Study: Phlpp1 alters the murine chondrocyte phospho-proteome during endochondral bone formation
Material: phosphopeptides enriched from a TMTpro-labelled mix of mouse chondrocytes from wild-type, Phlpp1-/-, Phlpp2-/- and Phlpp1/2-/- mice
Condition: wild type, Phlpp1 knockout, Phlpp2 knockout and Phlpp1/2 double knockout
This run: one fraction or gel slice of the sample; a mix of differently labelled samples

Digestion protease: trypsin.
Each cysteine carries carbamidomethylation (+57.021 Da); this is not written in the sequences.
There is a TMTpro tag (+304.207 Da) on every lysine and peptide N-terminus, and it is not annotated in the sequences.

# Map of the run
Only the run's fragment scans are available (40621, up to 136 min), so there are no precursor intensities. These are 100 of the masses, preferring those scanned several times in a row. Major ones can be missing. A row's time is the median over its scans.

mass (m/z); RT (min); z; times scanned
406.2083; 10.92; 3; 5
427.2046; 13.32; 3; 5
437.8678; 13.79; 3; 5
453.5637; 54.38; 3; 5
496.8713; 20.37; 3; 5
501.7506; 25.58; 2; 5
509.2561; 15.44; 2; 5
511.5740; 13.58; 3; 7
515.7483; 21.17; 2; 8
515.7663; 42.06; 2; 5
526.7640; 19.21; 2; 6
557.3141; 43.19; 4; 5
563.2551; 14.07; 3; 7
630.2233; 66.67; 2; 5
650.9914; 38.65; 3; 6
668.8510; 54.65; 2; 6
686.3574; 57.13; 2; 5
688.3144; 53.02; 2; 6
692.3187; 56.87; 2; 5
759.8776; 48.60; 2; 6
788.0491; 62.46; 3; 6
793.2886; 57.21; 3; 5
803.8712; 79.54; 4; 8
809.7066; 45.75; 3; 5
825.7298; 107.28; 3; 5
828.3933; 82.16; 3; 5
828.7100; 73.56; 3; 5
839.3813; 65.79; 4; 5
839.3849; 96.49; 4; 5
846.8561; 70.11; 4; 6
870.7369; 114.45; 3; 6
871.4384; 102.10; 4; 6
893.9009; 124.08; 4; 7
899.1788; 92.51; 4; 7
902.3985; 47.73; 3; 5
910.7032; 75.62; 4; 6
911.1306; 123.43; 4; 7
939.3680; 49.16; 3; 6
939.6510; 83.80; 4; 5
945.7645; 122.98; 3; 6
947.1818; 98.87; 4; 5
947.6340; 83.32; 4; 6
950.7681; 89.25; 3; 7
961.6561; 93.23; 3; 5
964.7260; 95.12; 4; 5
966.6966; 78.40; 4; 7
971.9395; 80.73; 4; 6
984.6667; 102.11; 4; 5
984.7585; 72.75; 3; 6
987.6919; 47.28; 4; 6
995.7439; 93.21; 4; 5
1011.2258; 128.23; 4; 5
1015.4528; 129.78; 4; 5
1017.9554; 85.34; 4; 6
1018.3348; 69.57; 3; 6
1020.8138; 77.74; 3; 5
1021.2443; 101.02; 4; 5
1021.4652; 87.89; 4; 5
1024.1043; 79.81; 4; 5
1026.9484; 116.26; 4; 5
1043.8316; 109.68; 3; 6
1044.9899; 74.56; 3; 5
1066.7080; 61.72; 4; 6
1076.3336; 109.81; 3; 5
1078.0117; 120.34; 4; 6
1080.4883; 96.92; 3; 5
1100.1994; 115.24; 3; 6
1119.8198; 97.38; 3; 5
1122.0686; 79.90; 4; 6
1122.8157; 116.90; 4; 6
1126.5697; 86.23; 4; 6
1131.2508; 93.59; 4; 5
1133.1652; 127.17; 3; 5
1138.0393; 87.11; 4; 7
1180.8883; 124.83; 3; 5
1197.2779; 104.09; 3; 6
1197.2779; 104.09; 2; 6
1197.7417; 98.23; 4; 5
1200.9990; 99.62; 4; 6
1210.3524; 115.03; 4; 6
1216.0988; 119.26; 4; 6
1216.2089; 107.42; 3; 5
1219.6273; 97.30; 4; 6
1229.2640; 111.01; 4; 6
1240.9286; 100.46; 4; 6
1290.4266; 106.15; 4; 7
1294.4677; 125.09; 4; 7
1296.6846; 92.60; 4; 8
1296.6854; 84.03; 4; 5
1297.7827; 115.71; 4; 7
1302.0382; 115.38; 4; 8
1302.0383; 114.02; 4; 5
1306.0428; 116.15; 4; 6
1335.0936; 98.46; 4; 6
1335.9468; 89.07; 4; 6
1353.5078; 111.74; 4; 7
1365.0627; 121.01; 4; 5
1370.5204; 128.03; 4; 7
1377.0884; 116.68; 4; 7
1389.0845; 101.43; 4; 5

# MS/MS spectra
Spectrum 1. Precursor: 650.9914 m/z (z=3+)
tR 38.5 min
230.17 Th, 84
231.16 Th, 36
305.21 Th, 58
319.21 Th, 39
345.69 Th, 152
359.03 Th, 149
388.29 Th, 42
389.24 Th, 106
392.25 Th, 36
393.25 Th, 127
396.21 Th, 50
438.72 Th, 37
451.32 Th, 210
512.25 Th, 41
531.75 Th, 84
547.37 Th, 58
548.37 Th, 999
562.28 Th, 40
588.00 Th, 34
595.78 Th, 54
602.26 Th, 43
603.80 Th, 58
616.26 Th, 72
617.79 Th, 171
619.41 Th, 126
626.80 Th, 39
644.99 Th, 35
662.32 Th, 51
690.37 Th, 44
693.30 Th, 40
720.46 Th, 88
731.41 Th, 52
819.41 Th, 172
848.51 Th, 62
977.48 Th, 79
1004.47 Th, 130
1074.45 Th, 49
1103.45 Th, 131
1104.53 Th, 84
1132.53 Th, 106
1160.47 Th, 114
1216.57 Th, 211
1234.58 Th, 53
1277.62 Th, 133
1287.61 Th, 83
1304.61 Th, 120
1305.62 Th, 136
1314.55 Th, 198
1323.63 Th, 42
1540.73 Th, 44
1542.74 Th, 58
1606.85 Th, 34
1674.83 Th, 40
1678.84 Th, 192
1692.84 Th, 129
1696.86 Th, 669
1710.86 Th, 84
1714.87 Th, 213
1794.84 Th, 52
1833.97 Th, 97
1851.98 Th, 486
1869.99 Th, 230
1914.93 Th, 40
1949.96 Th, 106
Marked peaks: 451.32 (y1+), 548.37 (y2+), 619.41 (y3+), 720.46 (y4+), 848.51 (y6+), 231.16 (b1++), 1103.45 (b6+), 1160.47 (b7+), 616.26 (b8++), 690.37 (b3-H3PO4+), 345.69 (b3-H3PO4++), 819.41 (b4-H3PO4+), 438.72 (b5-H3PO4++), 531.75 (b7-H3PO4++), 1234.58 (b9-H3PO4+), 1314.55 (b9-H2O+), 617.79 (b9-H3PO4++), 1305.62 (b10-H3PO4+), 693.30 (b10-H2O++), 644.99 (parent-H2O+++), 305.21 (cleaved tag)
Likeliest peptide: RCS[+79.9663]EGEGATAPK, confident
Source protein: Ubiquitin carboxyl-terminal hydrolase 36 (Usp36, B1AQJ2)

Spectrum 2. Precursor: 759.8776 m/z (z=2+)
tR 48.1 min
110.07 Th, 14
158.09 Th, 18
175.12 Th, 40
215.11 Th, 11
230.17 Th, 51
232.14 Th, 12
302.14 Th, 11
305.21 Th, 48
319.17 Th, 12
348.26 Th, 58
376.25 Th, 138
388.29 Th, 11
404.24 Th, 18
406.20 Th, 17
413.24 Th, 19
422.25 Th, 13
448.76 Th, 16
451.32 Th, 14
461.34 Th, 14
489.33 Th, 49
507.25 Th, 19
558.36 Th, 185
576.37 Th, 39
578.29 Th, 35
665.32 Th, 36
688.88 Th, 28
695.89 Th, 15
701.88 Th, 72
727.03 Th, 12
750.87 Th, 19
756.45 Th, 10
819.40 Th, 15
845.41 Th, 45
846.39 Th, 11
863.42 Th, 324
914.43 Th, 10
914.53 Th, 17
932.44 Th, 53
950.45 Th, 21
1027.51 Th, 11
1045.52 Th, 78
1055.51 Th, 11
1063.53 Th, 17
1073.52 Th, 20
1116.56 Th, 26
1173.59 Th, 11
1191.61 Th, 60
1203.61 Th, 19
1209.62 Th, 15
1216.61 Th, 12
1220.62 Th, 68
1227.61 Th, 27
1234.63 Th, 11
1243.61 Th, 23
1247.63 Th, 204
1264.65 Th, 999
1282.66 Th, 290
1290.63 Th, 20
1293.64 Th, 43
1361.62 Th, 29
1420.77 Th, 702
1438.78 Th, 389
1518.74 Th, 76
Marked peaks: 175.12 (y1+), 232.14 (y2+), 319.17 (y3+), 406.20 (y4+), 507.25 (y5+), 578.29 (y6+), 665.32 (y7+), 863.42 (y9+), 376.25 (b1+), 489.33 (b2+), 158.09 (y1-NH3+), 215.11 (y2-NH3+), 302.14 (y3-NH3+), 845.41 (y9-H2O+), 846.39 (y9-NH3+), 932.44 (y10-H3PO4+), 1045.52 (y11-H3PO4+), 558.36 (b3-H3PO4+), 756.45 (b5-H3PO4+), 914.53 (b7-H3PO4+), 348.26 (a1+), 461.34 (a2+), 750.87 (parent-H2O++), 1518.74 (parent+), 305.21 (cleaved tag)
Likeliest peptide: AIS[+79.9663]PTSATSSGR, confident
Source protein: Unconventional myosin-Va (Myo5a, Q99104)

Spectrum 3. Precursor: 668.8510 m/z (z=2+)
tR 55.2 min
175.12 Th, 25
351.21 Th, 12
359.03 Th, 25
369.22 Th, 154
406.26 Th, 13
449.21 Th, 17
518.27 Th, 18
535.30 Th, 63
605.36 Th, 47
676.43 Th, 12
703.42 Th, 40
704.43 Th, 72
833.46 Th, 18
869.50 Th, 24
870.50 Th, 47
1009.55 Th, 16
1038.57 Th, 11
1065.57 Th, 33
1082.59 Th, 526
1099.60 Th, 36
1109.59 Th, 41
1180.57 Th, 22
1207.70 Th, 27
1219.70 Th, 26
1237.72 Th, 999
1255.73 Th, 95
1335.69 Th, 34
Marked peaks: 175.12 (y1+), 369.22 (y3+), 406.26 (b1+), 605.36 (b3+), 704.43 (b4+), 351.21 (y3-H2O+), 535.30 (y5-H3PO4+), 833.46 (y8-H3PO4+), 870.50 (b6-H3PO4+), 676.43 (a4+)
Likeliest peptide: TAQVPS[+79.9663]PPR, confident
Source protein: Apoptotic chromatin condensation inducer in the nucleus (Acin1, Q9JIX8)

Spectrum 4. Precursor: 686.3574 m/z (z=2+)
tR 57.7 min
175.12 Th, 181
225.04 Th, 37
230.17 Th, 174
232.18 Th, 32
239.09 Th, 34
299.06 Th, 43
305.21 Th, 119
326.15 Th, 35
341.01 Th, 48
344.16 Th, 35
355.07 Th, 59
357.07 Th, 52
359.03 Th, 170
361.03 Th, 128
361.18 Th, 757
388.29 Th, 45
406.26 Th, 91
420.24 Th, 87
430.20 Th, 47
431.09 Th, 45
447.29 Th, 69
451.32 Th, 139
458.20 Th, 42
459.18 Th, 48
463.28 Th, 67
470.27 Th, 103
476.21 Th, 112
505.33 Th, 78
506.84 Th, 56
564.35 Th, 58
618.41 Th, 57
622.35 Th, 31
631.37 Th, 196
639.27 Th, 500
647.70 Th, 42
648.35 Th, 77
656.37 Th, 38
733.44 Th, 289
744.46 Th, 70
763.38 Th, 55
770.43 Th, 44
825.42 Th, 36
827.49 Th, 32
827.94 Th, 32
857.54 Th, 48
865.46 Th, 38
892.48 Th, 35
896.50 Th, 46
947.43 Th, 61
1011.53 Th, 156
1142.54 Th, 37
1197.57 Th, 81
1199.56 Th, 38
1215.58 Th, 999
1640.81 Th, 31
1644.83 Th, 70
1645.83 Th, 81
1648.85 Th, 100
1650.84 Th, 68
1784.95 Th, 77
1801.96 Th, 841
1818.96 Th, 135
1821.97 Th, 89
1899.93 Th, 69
Marked peaks: 175.12 (y1+), 361.18 (y3+), 476.21 (y4+), 639.27 (y5+), 406.26 (b1+), 505.33 (b2+), 618.41 (b3+), 733.44 (b4+), 896.50 (b5+), 1011.53 (b6+), 344.16 (y3-NH3+), 458.20 (y4-H2O+), 459.18 (y4-NH3+), 305.21 (cleaved tag)
Likeliest peptide: TVIDYN[+0.9840]GER, confident
Source protein: Protein disulfide-isomerase (P4hb, P09103)

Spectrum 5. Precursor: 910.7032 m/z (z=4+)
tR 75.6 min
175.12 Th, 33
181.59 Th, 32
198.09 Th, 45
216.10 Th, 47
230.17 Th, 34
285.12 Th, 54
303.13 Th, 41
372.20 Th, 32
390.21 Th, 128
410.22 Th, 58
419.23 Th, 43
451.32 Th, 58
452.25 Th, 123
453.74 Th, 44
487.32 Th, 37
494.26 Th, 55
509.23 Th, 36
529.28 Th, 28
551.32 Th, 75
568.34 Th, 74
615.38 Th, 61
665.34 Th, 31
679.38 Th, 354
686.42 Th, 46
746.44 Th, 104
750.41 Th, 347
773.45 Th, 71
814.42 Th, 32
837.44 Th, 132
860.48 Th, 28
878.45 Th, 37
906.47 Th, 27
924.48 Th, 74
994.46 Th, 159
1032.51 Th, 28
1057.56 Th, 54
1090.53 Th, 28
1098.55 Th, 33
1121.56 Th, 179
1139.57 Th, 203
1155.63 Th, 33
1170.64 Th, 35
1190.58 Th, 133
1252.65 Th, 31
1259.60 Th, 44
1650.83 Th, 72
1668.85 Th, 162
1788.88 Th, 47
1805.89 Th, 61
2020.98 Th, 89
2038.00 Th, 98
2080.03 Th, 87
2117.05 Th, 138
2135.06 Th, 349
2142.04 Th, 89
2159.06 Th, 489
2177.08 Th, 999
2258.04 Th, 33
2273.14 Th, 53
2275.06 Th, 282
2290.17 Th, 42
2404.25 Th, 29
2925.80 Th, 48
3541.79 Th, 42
Marked peaks: 175.12 (y1+), 390.21 (y3+), 994.46 (y9+), 1190.58 (y11+), 2275.06 (y20+), 452.25 (b1+), 551.32 (b2+), 679.38 (b3+), 750.41 (b4+), 837.44 (b5+), 924.48 (b6+), 1139.57 (b8+), 1252.65 (b9+), 372.20 (y3-H2O+), 1259.60 (y12-H3PO4+), 1668.85 (y15-H3PO4+), 2080.03 (y19-H3PO4+), 2177.08 (y20-H3PO4+), 2258.04 (y20-NH3+), 2290.17 (y21-H3PO4+), 487.32 (b2-CH4SO+), 615.38 (b3-CH4SO+), 686.42 (b4-CH4SO+), 773.45 (b5-CH4SO+), 860.48 (b6-CH4SO+), 906.47 (b6-H2O+), 1121.56 (b8-H2O+), 198.09 (internal SQ-H2O), 216.10 (internal SQ), 285.12 (internal SSQ-H2O), 303.13 (internal SSQ), 509.23 (internal PPAQD), 665.34 (internal PPAQDR)
Likeliest peptide: M[+15.9949]VQASSQSLLPPAQDRPRS[+79.9663]PVPSAFSDQSR, confident
Source protein: Serine/arginine repetitive matrix protein 2 (Srrm2, Q8BTI8)

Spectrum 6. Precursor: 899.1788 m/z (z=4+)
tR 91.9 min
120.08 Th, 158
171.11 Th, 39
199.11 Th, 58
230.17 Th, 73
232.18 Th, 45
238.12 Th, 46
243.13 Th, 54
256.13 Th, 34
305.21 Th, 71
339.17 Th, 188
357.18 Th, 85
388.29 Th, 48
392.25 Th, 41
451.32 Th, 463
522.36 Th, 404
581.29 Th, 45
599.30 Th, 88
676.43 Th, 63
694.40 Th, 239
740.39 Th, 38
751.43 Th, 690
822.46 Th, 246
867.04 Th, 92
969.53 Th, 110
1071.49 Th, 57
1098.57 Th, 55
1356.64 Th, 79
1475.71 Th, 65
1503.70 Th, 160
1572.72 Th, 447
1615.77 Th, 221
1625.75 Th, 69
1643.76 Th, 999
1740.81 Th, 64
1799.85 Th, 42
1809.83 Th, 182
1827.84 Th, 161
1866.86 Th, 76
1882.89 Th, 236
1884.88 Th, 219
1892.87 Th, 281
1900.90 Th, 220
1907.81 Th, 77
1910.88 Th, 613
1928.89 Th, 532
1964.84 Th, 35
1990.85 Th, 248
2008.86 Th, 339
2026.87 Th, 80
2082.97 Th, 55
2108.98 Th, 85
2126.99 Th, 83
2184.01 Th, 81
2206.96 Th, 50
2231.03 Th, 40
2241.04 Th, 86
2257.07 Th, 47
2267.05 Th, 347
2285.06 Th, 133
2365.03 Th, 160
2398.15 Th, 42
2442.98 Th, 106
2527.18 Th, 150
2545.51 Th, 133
Marked peaks: 451.32 (y1+), 522.36 (y2+), 694.40 (y4+), 751.43 (y5+), 822.46 (y6+), 969.53 (y7+), 1098.57 (y8+), 392.25 (b1+), 740.39 (b4+), 1071.49 (b7+), 1356.64 (b9+), 1503.70 (b10+), 2026.87 (b15+), 1572.72 (b11-H3PO4+), 1643.76 (b12-H3PO4+), 1740.81 (b13-H3PO4+), 1827.84 (b14-H3PO4+), 1907.81 (b14-H2O+), 1928.89 (b15-H3PO4+), 2008.86 (b15-H2O+), 2126.99 (b17-H3PO4+), 2206.96 (b17-H2O+), 2184.01 (b18-H3PO4+), 2285.06 (b19-H3PO4+), 2365.03 (b19-H2O+), 2398.15 (b20-H3PO4+), 2527.18 (b21-H3PO4+), 1475.71 (a10+), 171.11 (internal TP-CO), 199.11 (internal TP), 238.12 (internal APS-H2O), 243.13 (internal LE), 256.13 (internal APS), 357.18 (internal APST), 599.30 (internal PTGTLE), 120.08 (imm. F), 305.21 (cleaved tag)
Likeliest peptide: SNSFSDEREFS[+79.9663]APSTPTGTLEFAGGDAK, probable; SNSFSDEREFSAPS[+79.9663]TPTGTLEFAGGDAK, unlikely
Localization is not certain.
Source protein: AHNAK nucleoprotein (Ahnak, E9Q616)

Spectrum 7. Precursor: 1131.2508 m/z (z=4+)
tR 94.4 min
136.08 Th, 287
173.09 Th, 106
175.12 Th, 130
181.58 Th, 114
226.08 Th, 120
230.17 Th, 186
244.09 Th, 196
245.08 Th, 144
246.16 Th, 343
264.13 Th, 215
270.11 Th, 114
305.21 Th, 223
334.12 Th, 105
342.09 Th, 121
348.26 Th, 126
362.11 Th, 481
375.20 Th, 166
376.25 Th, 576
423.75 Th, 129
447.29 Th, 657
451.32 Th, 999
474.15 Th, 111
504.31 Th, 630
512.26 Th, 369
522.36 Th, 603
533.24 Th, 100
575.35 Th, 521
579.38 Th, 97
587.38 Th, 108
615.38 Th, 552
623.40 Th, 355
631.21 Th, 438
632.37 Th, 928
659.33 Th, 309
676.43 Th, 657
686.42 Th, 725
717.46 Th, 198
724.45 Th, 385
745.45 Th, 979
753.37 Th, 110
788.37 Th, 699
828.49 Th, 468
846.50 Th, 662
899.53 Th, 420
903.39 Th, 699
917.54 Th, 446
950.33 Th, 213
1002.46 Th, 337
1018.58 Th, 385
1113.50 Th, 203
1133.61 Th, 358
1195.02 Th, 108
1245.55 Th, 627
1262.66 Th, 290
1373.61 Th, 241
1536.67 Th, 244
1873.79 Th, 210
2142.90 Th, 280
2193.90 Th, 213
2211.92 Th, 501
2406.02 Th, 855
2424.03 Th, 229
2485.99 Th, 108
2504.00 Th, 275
Marked peaks: 175.12 (y1+), 246.16 (y2+), 375.20 (y3+), 512.26 (y4+), 659.33 (y5+), 788.37 (y6+), 903.39 (y7+), 1002.46 (y8+), 1245.55 (y10+), 1373.61 (y11+), 1536.67 (y12+), 1873.79 (y15+), 2142.90 (y18+), 2504.00 (y21+), 376.25 (b1+), 504.31 (b2+), 575.35 (b3+), 632.37 (b4+), 745.45 (b5+), 846.50 (b6+), 917.54 (b7+), 1018.58 (b8+), 1133.61 (b9+), 1262.66 (b10+), 1113.50 (y9-NH3+), 2211.92 (y19-H3PO4+), 2406.02 (y21-H3PO4+), 2485.99 (y21-H2O+), 828.49 (b6-H2O+), 899.53 (b7-H2O+), 348.26 (a1+), 717.46 (a5+), 173.09 (internal TA), 226.08 (internal EN-H2O), 244.09 (internal EN), 245.08 (internal DE), 270.11 (internal PGD), 362.11 (internal PPS[+79.9663]), 474.15 (internal NEDD), 631.21 (internal PPS[+79.9663]PGD), 136.08 (imm. Y), 305.21 (cleaved tag)
Likeliest peptide: AQAGLTATDENEDDLGLPPS[+79.9663]PGDSSYYQDQVDEFHEAR, confident
Source protein: Something about silencing protein 10 (Utp3, Q9JI13)

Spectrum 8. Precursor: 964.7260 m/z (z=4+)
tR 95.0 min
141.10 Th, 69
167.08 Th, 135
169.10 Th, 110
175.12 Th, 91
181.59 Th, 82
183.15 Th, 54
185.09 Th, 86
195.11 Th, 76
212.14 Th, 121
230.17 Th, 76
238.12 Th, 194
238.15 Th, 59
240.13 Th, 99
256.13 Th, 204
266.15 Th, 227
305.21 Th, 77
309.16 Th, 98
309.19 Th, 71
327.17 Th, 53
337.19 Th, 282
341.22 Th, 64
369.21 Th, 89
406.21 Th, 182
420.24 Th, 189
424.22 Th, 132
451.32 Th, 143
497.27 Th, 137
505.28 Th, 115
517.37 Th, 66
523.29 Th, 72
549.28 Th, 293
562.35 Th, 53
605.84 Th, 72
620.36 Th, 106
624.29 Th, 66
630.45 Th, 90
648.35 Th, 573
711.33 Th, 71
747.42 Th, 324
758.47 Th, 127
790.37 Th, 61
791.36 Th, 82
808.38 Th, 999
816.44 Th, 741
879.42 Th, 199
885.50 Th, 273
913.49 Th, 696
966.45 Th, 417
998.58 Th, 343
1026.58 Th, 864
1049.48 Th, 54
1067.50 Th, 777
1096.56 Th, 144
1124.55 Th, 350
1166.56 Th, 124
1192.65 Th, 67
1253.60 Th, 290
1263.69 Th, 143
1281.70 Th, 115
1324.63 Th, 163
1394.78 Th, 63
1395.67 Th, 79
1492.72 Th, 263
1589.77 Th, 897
Marked peaks: 175.12 (y1+), 624.29 (y6+), 711.33 (y7+), 808.38 (y8+), 879.42 (y9+), 966.45 (y10+), 1067.50 (y11+), 1166.56 (y12+), 1253.60 (y13+), 1324.63 (y14+), 1395.67 (y15+), 1492.72 (y16+), 1589.77 (y17+), 420.24 (b1+), 549.28 (b2+), 648.35 (b3+), 747.42 (b4+), 1124.55 (b7+), 790.37 (y8-H2O+), 791.36 (y8-NH3+), 1049.48 (y11-H2O+), 816.44 (b5-H3PO4+), 913.49 (b6-H3PO4+), 1026.58 (b7-H3PO4+), 1281.70 (b10-H3PO4+), 1394.78 (b11-H3PO4+), 620.36 (a3+), 1096.56 (a7+), 141.10 (internal AP-CO), 167.08 (internal PS-H2O), 169.10 (internal AP), 185.09 (internal PS), 195.11 (internal PP), 238.12 (internal PSA-H2O), 240.13 (internal PAA), 256.13 (internal PSA), 266.15 (internal APP), 327.17 (internal PAAS), 337.19 (internal APPA), 369.21 (internal LPSA), 424.22 (internal PPAAS), 497.27 (internal PSALQ), 523.29 (internal PPAASV), 305.21 (cleaved tag)
Likeliest peptide: DEVVS[+79.9663]PLPSALQGSSGSLSAPPAASVTSAPSTSSSSR, confident
Source protein: 7SK snRNA methylphosphate capping enzyme (Mepce, Q8K3A9)

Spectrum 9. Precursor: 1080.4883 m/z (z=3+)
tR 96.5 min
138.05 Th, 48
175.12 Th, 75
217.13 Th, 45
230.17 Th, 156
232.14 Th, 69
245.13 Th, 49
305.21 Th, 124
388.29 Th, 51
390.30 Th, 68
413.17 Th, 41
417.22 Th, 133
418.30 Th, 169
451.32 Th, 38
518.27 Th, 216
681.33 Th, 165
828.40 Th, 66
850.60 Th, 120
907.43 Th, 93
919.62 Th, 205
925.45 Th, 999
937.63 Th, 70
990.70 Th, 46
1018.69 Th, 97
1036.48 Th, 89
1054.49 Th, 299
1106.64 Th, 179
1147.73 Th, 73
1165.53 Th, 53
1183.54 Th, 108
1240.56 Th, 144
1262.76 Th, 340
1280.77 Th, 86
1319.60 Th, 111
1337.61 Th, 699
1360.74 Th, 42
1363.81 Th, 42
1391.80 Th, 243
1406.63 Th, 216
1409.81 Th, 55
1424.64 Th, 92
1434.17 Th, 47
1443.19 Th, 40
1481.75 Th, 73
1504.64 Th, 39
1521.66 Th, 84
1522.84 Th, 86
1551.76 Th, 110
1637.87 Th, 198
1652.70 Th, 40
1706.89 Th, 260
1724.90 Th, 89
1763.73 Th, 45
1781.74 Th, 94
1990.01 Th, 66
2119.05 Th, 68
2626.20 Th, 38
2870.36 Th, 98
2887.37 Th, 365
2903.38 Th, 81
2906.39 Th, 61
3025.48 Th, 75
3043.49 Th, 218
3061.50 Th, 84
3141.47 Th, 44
Marked peaks: 175.12 (y1+), 232.14 (y2+), 417.22 (y4+), 518.27 (y5+), 681.33 (y6+), 828.40 (y7+), 925.45 (y8+), 1054.49 (y9+), 1183.54 (y10+), 1240.56 (y11+), 1337.61 (y12+), 418.30 (b1+), 850.60 (b2+), 1360.74 (b6+), 1036.48 (y9-H2O+), 1165.53 (y10-H2O+), 1319.60 (y12-H2O+), 1406.63 (y13-H3PO4+), 1521.66 (y14-H3PO4+), 1652.70 (y15-H3PO4+), 1781.74 (y16-H3PO4+), 919.62 (b3-H3PO4+), 1018.69 (b4-H3PO4+), 1147.73 (b5-H3PO4+), 1262.76 (b6-H3PO4+), 1391.80 (b7-H3PO4+), 1522.84 (b8-H3PO4+), 1637.87 (b9-H3PO4+), 390.30 (a1+), 217.13 (internal PF-CO), 245.13 (internal PF), 413.17 (internal PGEE), 305.21 (cleaved tag)
Likeliest peptide: LKS[+79.9663]VEDEMDS[+79.9663]PGEEPFYTGQGR, confident
Source protein: Nuclear factor 1 A-type (Nfia, Q02780)

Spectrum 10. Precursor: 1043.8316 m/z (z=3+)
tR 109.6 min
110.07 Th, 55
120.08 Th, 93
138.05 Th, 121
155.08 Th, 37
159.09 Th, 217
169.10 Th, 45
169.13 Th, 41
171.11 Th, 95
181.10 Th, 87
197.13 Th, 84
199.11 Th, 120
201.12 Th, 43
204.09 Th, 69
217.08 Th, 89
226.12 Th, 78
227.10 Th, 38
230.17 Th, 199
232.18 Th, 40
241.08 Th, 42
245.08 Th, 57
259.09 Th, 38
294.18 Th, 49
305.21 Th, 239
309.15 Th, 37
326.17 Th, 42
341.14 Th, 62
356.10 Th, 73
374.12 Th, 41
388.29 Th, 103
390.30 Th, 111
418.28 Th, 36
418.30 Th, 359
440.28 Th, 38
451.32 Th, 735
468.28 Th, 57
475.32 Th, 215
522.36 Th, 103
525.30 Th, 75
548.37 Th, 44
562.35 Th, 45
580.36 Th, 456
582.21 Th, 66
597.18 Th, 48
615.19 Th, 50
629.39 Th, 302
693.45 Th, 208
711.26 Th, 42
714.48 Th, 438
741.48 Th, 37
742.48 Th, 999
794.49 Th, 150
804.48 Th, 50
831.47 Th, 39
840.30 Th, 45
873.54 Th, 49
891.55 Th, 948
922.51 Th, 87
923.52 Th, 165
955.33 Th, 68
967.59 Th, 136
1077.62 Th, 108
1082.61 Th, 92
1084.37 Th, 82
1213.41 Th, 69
Marked peaks: 451.32 (y1+), 580.36 (y2+), 693.45 (y3+), 794.49 (y4+), 891.55 (y5+), 1077.62 (y6+), 418.30 (b1+), 475.32 (b2+), 629.39 (b4+), 742.48 (b5+), 967.59 (b7+), 1082.61 (b8+), 562.35 (y2-H2O+), 873.54 (y5-H2O+), 390.30 (a1+), 714.48 (a5+), 155.08 (internal GP), 171.11 (internal GL), 181.10 (internal PT-H2O), 199.11 (internal PT), 217.08 (internal DE-CO), 226.12 (internal PQ), 241.08 (internal EE-H2O), 245.08 (internal DE), 259.09 (internal EE), 341.14 (internal PQD), 374.12 (internal DEE), 159.09 (imm. W), 305.21 (cleaved tag)
Likeliest peptide: LGPGLPQDGS[+79.9663]DEEDEEWPTLEK, confident
Source protein: Bystin (Bysl, O54825)

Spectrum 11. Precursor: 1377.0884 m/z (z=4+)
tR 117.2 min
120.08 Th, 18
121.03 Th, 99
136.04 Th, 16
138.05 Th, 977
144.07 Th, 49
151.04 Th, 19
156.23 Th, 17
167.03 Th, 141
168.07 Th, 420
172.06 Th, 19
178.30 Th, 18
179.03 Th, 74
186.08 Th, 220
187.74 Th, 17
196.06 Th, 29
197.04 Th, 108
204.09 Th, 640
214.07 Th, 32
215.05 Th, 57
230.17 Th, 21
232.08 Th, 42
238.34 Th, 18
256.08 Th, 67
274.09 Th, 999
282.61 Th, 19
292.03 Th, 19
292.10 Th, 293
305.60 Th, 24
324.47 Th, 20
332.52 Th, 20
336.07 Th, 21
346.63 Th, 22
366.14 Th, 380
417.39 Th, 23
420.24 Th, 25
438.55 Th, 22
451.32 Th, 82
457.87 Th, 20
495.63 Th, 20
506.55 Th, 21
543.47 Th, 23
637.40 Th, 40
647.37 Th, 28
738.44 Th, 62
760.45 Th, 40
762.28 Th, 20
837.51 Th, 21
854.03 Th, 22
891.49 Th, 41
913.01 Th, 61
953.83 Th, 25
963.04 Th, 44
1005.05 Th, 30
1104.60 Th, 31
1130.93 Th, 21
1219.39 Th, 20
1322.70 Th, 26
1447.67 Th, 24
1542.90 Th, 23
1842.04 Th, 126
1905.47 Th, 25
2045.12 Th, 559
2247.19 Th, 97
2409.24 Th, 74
Marked peaks: 451.32 (y1+), 637.40 (y2+), 738.44 (y3+), 837.51 (y4+), 420.24 (b1+), 647.37 (b3+), 760.45 (b4+), 891.49 (b5+), 1104.60 (b7+), 138.05 (ox HexNAc fragment), 144.07 (ox HexNAc fragment), 168.07 (ox HexNAc-2H2O), 186.08 (ox HexNAc-H2O), 204.09 (ox HexNAc), 274.09 (ox NeuAc-H2O), 292.10 (ox NeuAc), 366.14 (ox HexHexNAc), 1842.04 (Y0+), 2045.12 (Y1+)
Likeliest peptide: DLNLMNVTWK carrying about 3663 Da of N-glycan of unsettled composition, probable
Source protein: Embigin (Emb, P21995)

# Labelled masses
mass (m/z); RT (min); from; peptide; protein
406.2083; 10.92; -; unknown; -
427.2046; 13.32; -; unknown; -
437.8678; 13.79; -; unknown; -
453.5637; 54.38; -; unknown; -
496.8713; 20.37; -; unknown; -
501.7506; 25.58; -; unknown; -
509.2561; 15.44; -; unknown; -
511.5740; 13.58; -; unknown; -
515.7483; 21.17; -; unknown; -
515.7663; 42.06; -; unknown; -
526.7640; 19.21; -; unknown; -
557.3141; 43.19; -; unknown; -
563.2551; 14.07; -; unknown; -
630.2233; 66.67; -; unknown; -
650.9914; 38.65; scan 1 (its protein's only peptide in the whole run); RCS[+79.9663]EGEGATAPK; Usp36 (rests on one peptide)
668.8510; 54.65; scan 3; TAQVPS[+79.9663]PPR; Acin1
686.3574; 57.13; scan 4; TVIDYN[+0.9840]GER; P4hb
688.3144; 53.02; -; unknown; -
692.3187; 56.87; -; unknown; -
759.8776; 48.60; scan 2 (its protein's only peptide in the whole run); AIS[+79.9663]PTSATSSGR; Myo5a (rests on one peptide)
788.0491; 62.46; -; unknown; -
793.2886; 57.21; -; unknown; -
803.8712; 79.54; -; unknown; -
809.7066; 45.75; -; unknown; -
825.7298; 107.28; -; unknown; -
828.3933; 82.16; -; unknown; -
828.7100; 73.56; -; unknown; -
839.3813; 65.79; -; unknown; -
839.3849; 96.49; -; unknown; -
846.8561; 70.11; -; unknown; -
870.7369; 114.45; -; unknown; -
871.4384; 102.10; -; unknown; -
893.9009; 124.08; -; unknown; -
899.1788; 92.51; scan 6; SNSFSDEREFS[+79.9663]APSTPTGTLEFAGGDAK (site uncertain); Ahnak
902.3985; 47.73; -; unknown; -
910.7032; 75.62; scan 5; M[+15.9949]VQASSQSLLPPAQDRPRS[+79.9663]PVPSAFSDQSR; Srrm2
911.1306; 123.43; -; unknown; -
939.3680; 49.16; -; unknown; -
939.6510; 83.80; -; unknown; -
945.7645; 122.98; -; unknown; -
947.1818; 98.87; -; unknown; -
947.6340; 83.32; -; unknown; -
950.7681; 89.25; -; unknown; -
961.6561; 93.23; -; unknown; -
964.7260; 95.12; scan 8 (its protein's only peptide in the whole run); DEVVS[+79.9663]PLPSALQGSSGSLSAPPAASVTSAPSTSSSSR; Mepce (rests on one peptide)
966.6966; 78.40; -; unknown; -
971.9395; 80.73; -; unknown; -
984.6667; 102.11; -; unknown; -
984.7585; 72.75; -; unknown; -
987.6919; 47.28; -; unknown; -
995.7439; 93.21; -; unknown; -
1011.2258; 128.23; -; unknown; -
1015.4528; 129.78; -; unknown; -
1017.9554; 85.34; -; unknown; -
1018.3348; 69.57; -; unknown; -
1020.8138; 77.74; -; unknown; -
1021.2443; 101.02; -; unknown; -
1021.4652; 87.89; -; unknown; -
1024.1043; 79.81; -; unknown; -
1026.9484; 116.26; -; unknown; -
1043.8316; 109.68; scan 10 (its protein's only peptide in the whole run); LGPGLPQDGS[+79.9663]DEEDEEWPTLEK; Bysl (rests on one peptide)
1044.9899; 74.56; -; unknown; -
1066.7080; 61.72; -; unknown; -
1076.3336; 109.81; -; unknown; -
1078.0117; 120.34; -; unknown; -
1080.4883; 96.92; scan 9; LKS[+79.9663]VEDEMDS[+79.9663]PGEEPFYTGQGR; Nfia
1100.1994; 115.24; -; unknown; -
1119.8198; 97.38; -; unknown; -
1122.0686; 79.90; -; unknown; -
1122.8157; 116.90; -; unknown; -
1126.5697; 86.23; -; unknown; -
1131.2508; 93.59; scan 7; AQAGLTATDENEDDLGLPPS[+79.9663]PGDSSYYQDQVDEFHEAR; Utp3
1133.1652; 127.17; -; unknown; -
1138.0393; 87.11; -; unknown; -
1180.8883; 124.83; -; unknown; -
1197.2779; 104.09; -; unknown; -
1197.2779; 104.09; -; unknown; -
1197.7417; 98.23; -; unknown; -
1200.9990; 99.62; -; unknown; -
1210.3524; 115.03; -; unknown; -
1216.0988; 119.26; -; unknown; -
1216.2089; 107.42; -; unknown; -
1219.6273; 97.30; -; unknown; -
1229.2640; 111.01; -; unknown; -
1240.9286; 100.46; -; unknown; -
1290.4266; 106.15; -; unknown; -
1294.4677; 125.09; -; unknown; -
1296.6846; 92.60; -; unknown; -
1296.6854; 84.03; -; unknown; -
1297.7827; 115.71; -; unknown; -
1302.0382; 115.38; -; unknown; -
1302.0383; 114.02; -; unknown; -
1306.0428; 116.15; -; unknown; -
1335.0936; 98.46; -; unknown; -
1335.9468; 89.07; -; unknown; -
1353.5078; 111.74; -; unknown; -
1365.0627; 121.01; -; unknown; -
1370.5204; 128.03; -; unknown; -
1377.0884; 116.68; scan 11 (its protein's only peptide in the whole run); DLNLMNVTWK with an N-glycan of about 3663 Da, composition not settled; Emb (rests on one peptide)
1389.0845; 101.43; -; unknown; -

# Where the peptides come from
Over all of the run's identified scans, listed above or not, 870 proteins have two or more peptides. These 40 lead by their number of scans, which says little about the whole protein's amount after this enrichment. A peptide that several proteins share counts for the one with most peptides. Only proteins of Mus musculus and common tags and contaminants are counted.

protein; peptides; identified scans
Serine/arginine repetitive matrix protein 2 (Srrm2, Q8BTI8); 54; 146
High mobility group protein HMGI-C (Hmga2, P52927); 2; 110
Ribosomal protein eL22-like 1 (Rpl22l1, Q9D7S7); 2; 108
Serine/arginine repetitive matrix protein 1 (Srrm1, Q52KI8); 30; 97
AHNAK nucleoprotein (Ahnak, E9Q616); 30; 67
Splicing factor 3A subunit 1 (Sf3a1, Q8K4Z5); 2; 54
Proliferation-associated protein 2G4 (Pa2g4, P50580); 2; 44
Ribosome-binding protein 1 (Rrbp1, Q99PL5); 10; 38
Large ribosomal subunit protein P2 (Rplp2, P99027); 3; 37
ATP-binding cassette sub-family F member 1 (Abcf1, Q6P542); 7; 32
DNA topoisomerase 2-alpha (Top2a, Q01320); 3; 31
Heat shock protein HSP 90-beta (Hsp90ab1, P11499); 15; 30
Sister chromatid cohesion protein PDS5 homolog B (Pds5b, Q4VA53); 6; 29
Prelamin-A/C (Lmna, P48678); 14; 28
Zinc finger CCCH domain-containing protein 13 (Zc3h13, E9Q784); 12; 28
Serine/arginine-rich splicing factor 6 (Srsf6, Q3TWW8); 4; 26
182 kDa tankyrase-1-binding protein (Tnks1bp1, P58871); 8; 25
Large ribosomal subunit protein uL10 (Rplp0, P14869); 3; 25
Endoplasmic reticulum chaperone BiP (Hspa5, P20029); 13; 24
Synaptopodin (Synpo, Q8CC35); 10; 23
Vimentin (Vim, P20152); 10; 23
Thyroid hormone receptor-associated protein 3 (Thrap3, Q569Z6); 13; 22
Actin, cytoplasmic 2 (Actg1, P63260) (or a close relative); 7; 22
TP53-binding protein 1 (Tp53bp1, P70399); 7; 22
Splicing factor, arginine/serine-rich 19 (Scaf1, Q5U4C3); 6; 22
Protein disulfide-isomerase A6 (Pdia6, Q922R8); 3; 22
Programmed cell death protein 5 (Pdcd5, P56812); 3; 22
Microfibrillar-associated protein 1A (Mfap1a, C0HKD8); 2; 21
Pyruvate dehydrogenase E1 component subunit alpha, somatic form, mitochondrial (Pdha1, P35486); 2; 21
Ataxin-2-like protein (Atxn2l, Q7TQH0); 8; 20
Pleckstrin homology-like domain family B member 1 (Phldb1, Q6PDH0); 8; 20
Zinc finger transcription factor Trps1 (Trps1, Q925H1); 7; 20
Protein disulfide-isomerase (P4hb, P09103); 9; 19
Tight junction protein 1 (Tjp1, P39447); 6; 19
Protein phosphatase 1 regulatory subunit 7 (Ppp1r7, Q3UM45); 3; 19
Heterogeneous nuclear ribonucleoprotein U (Hnrnpu, Q8VEK3); 9; 18
Collagen alpha-1(II) chain (Col2a1, P28481); 9; 18
Elongation factor 1-alpha 1 (Eef1a1, P10126); 8; 18
Alpha-enolase (Eno1, P17182); 8; 18
Histone H2B type 1-C/E/G (H2bc4, Q6ZWY9) (or a close relative); 7; 18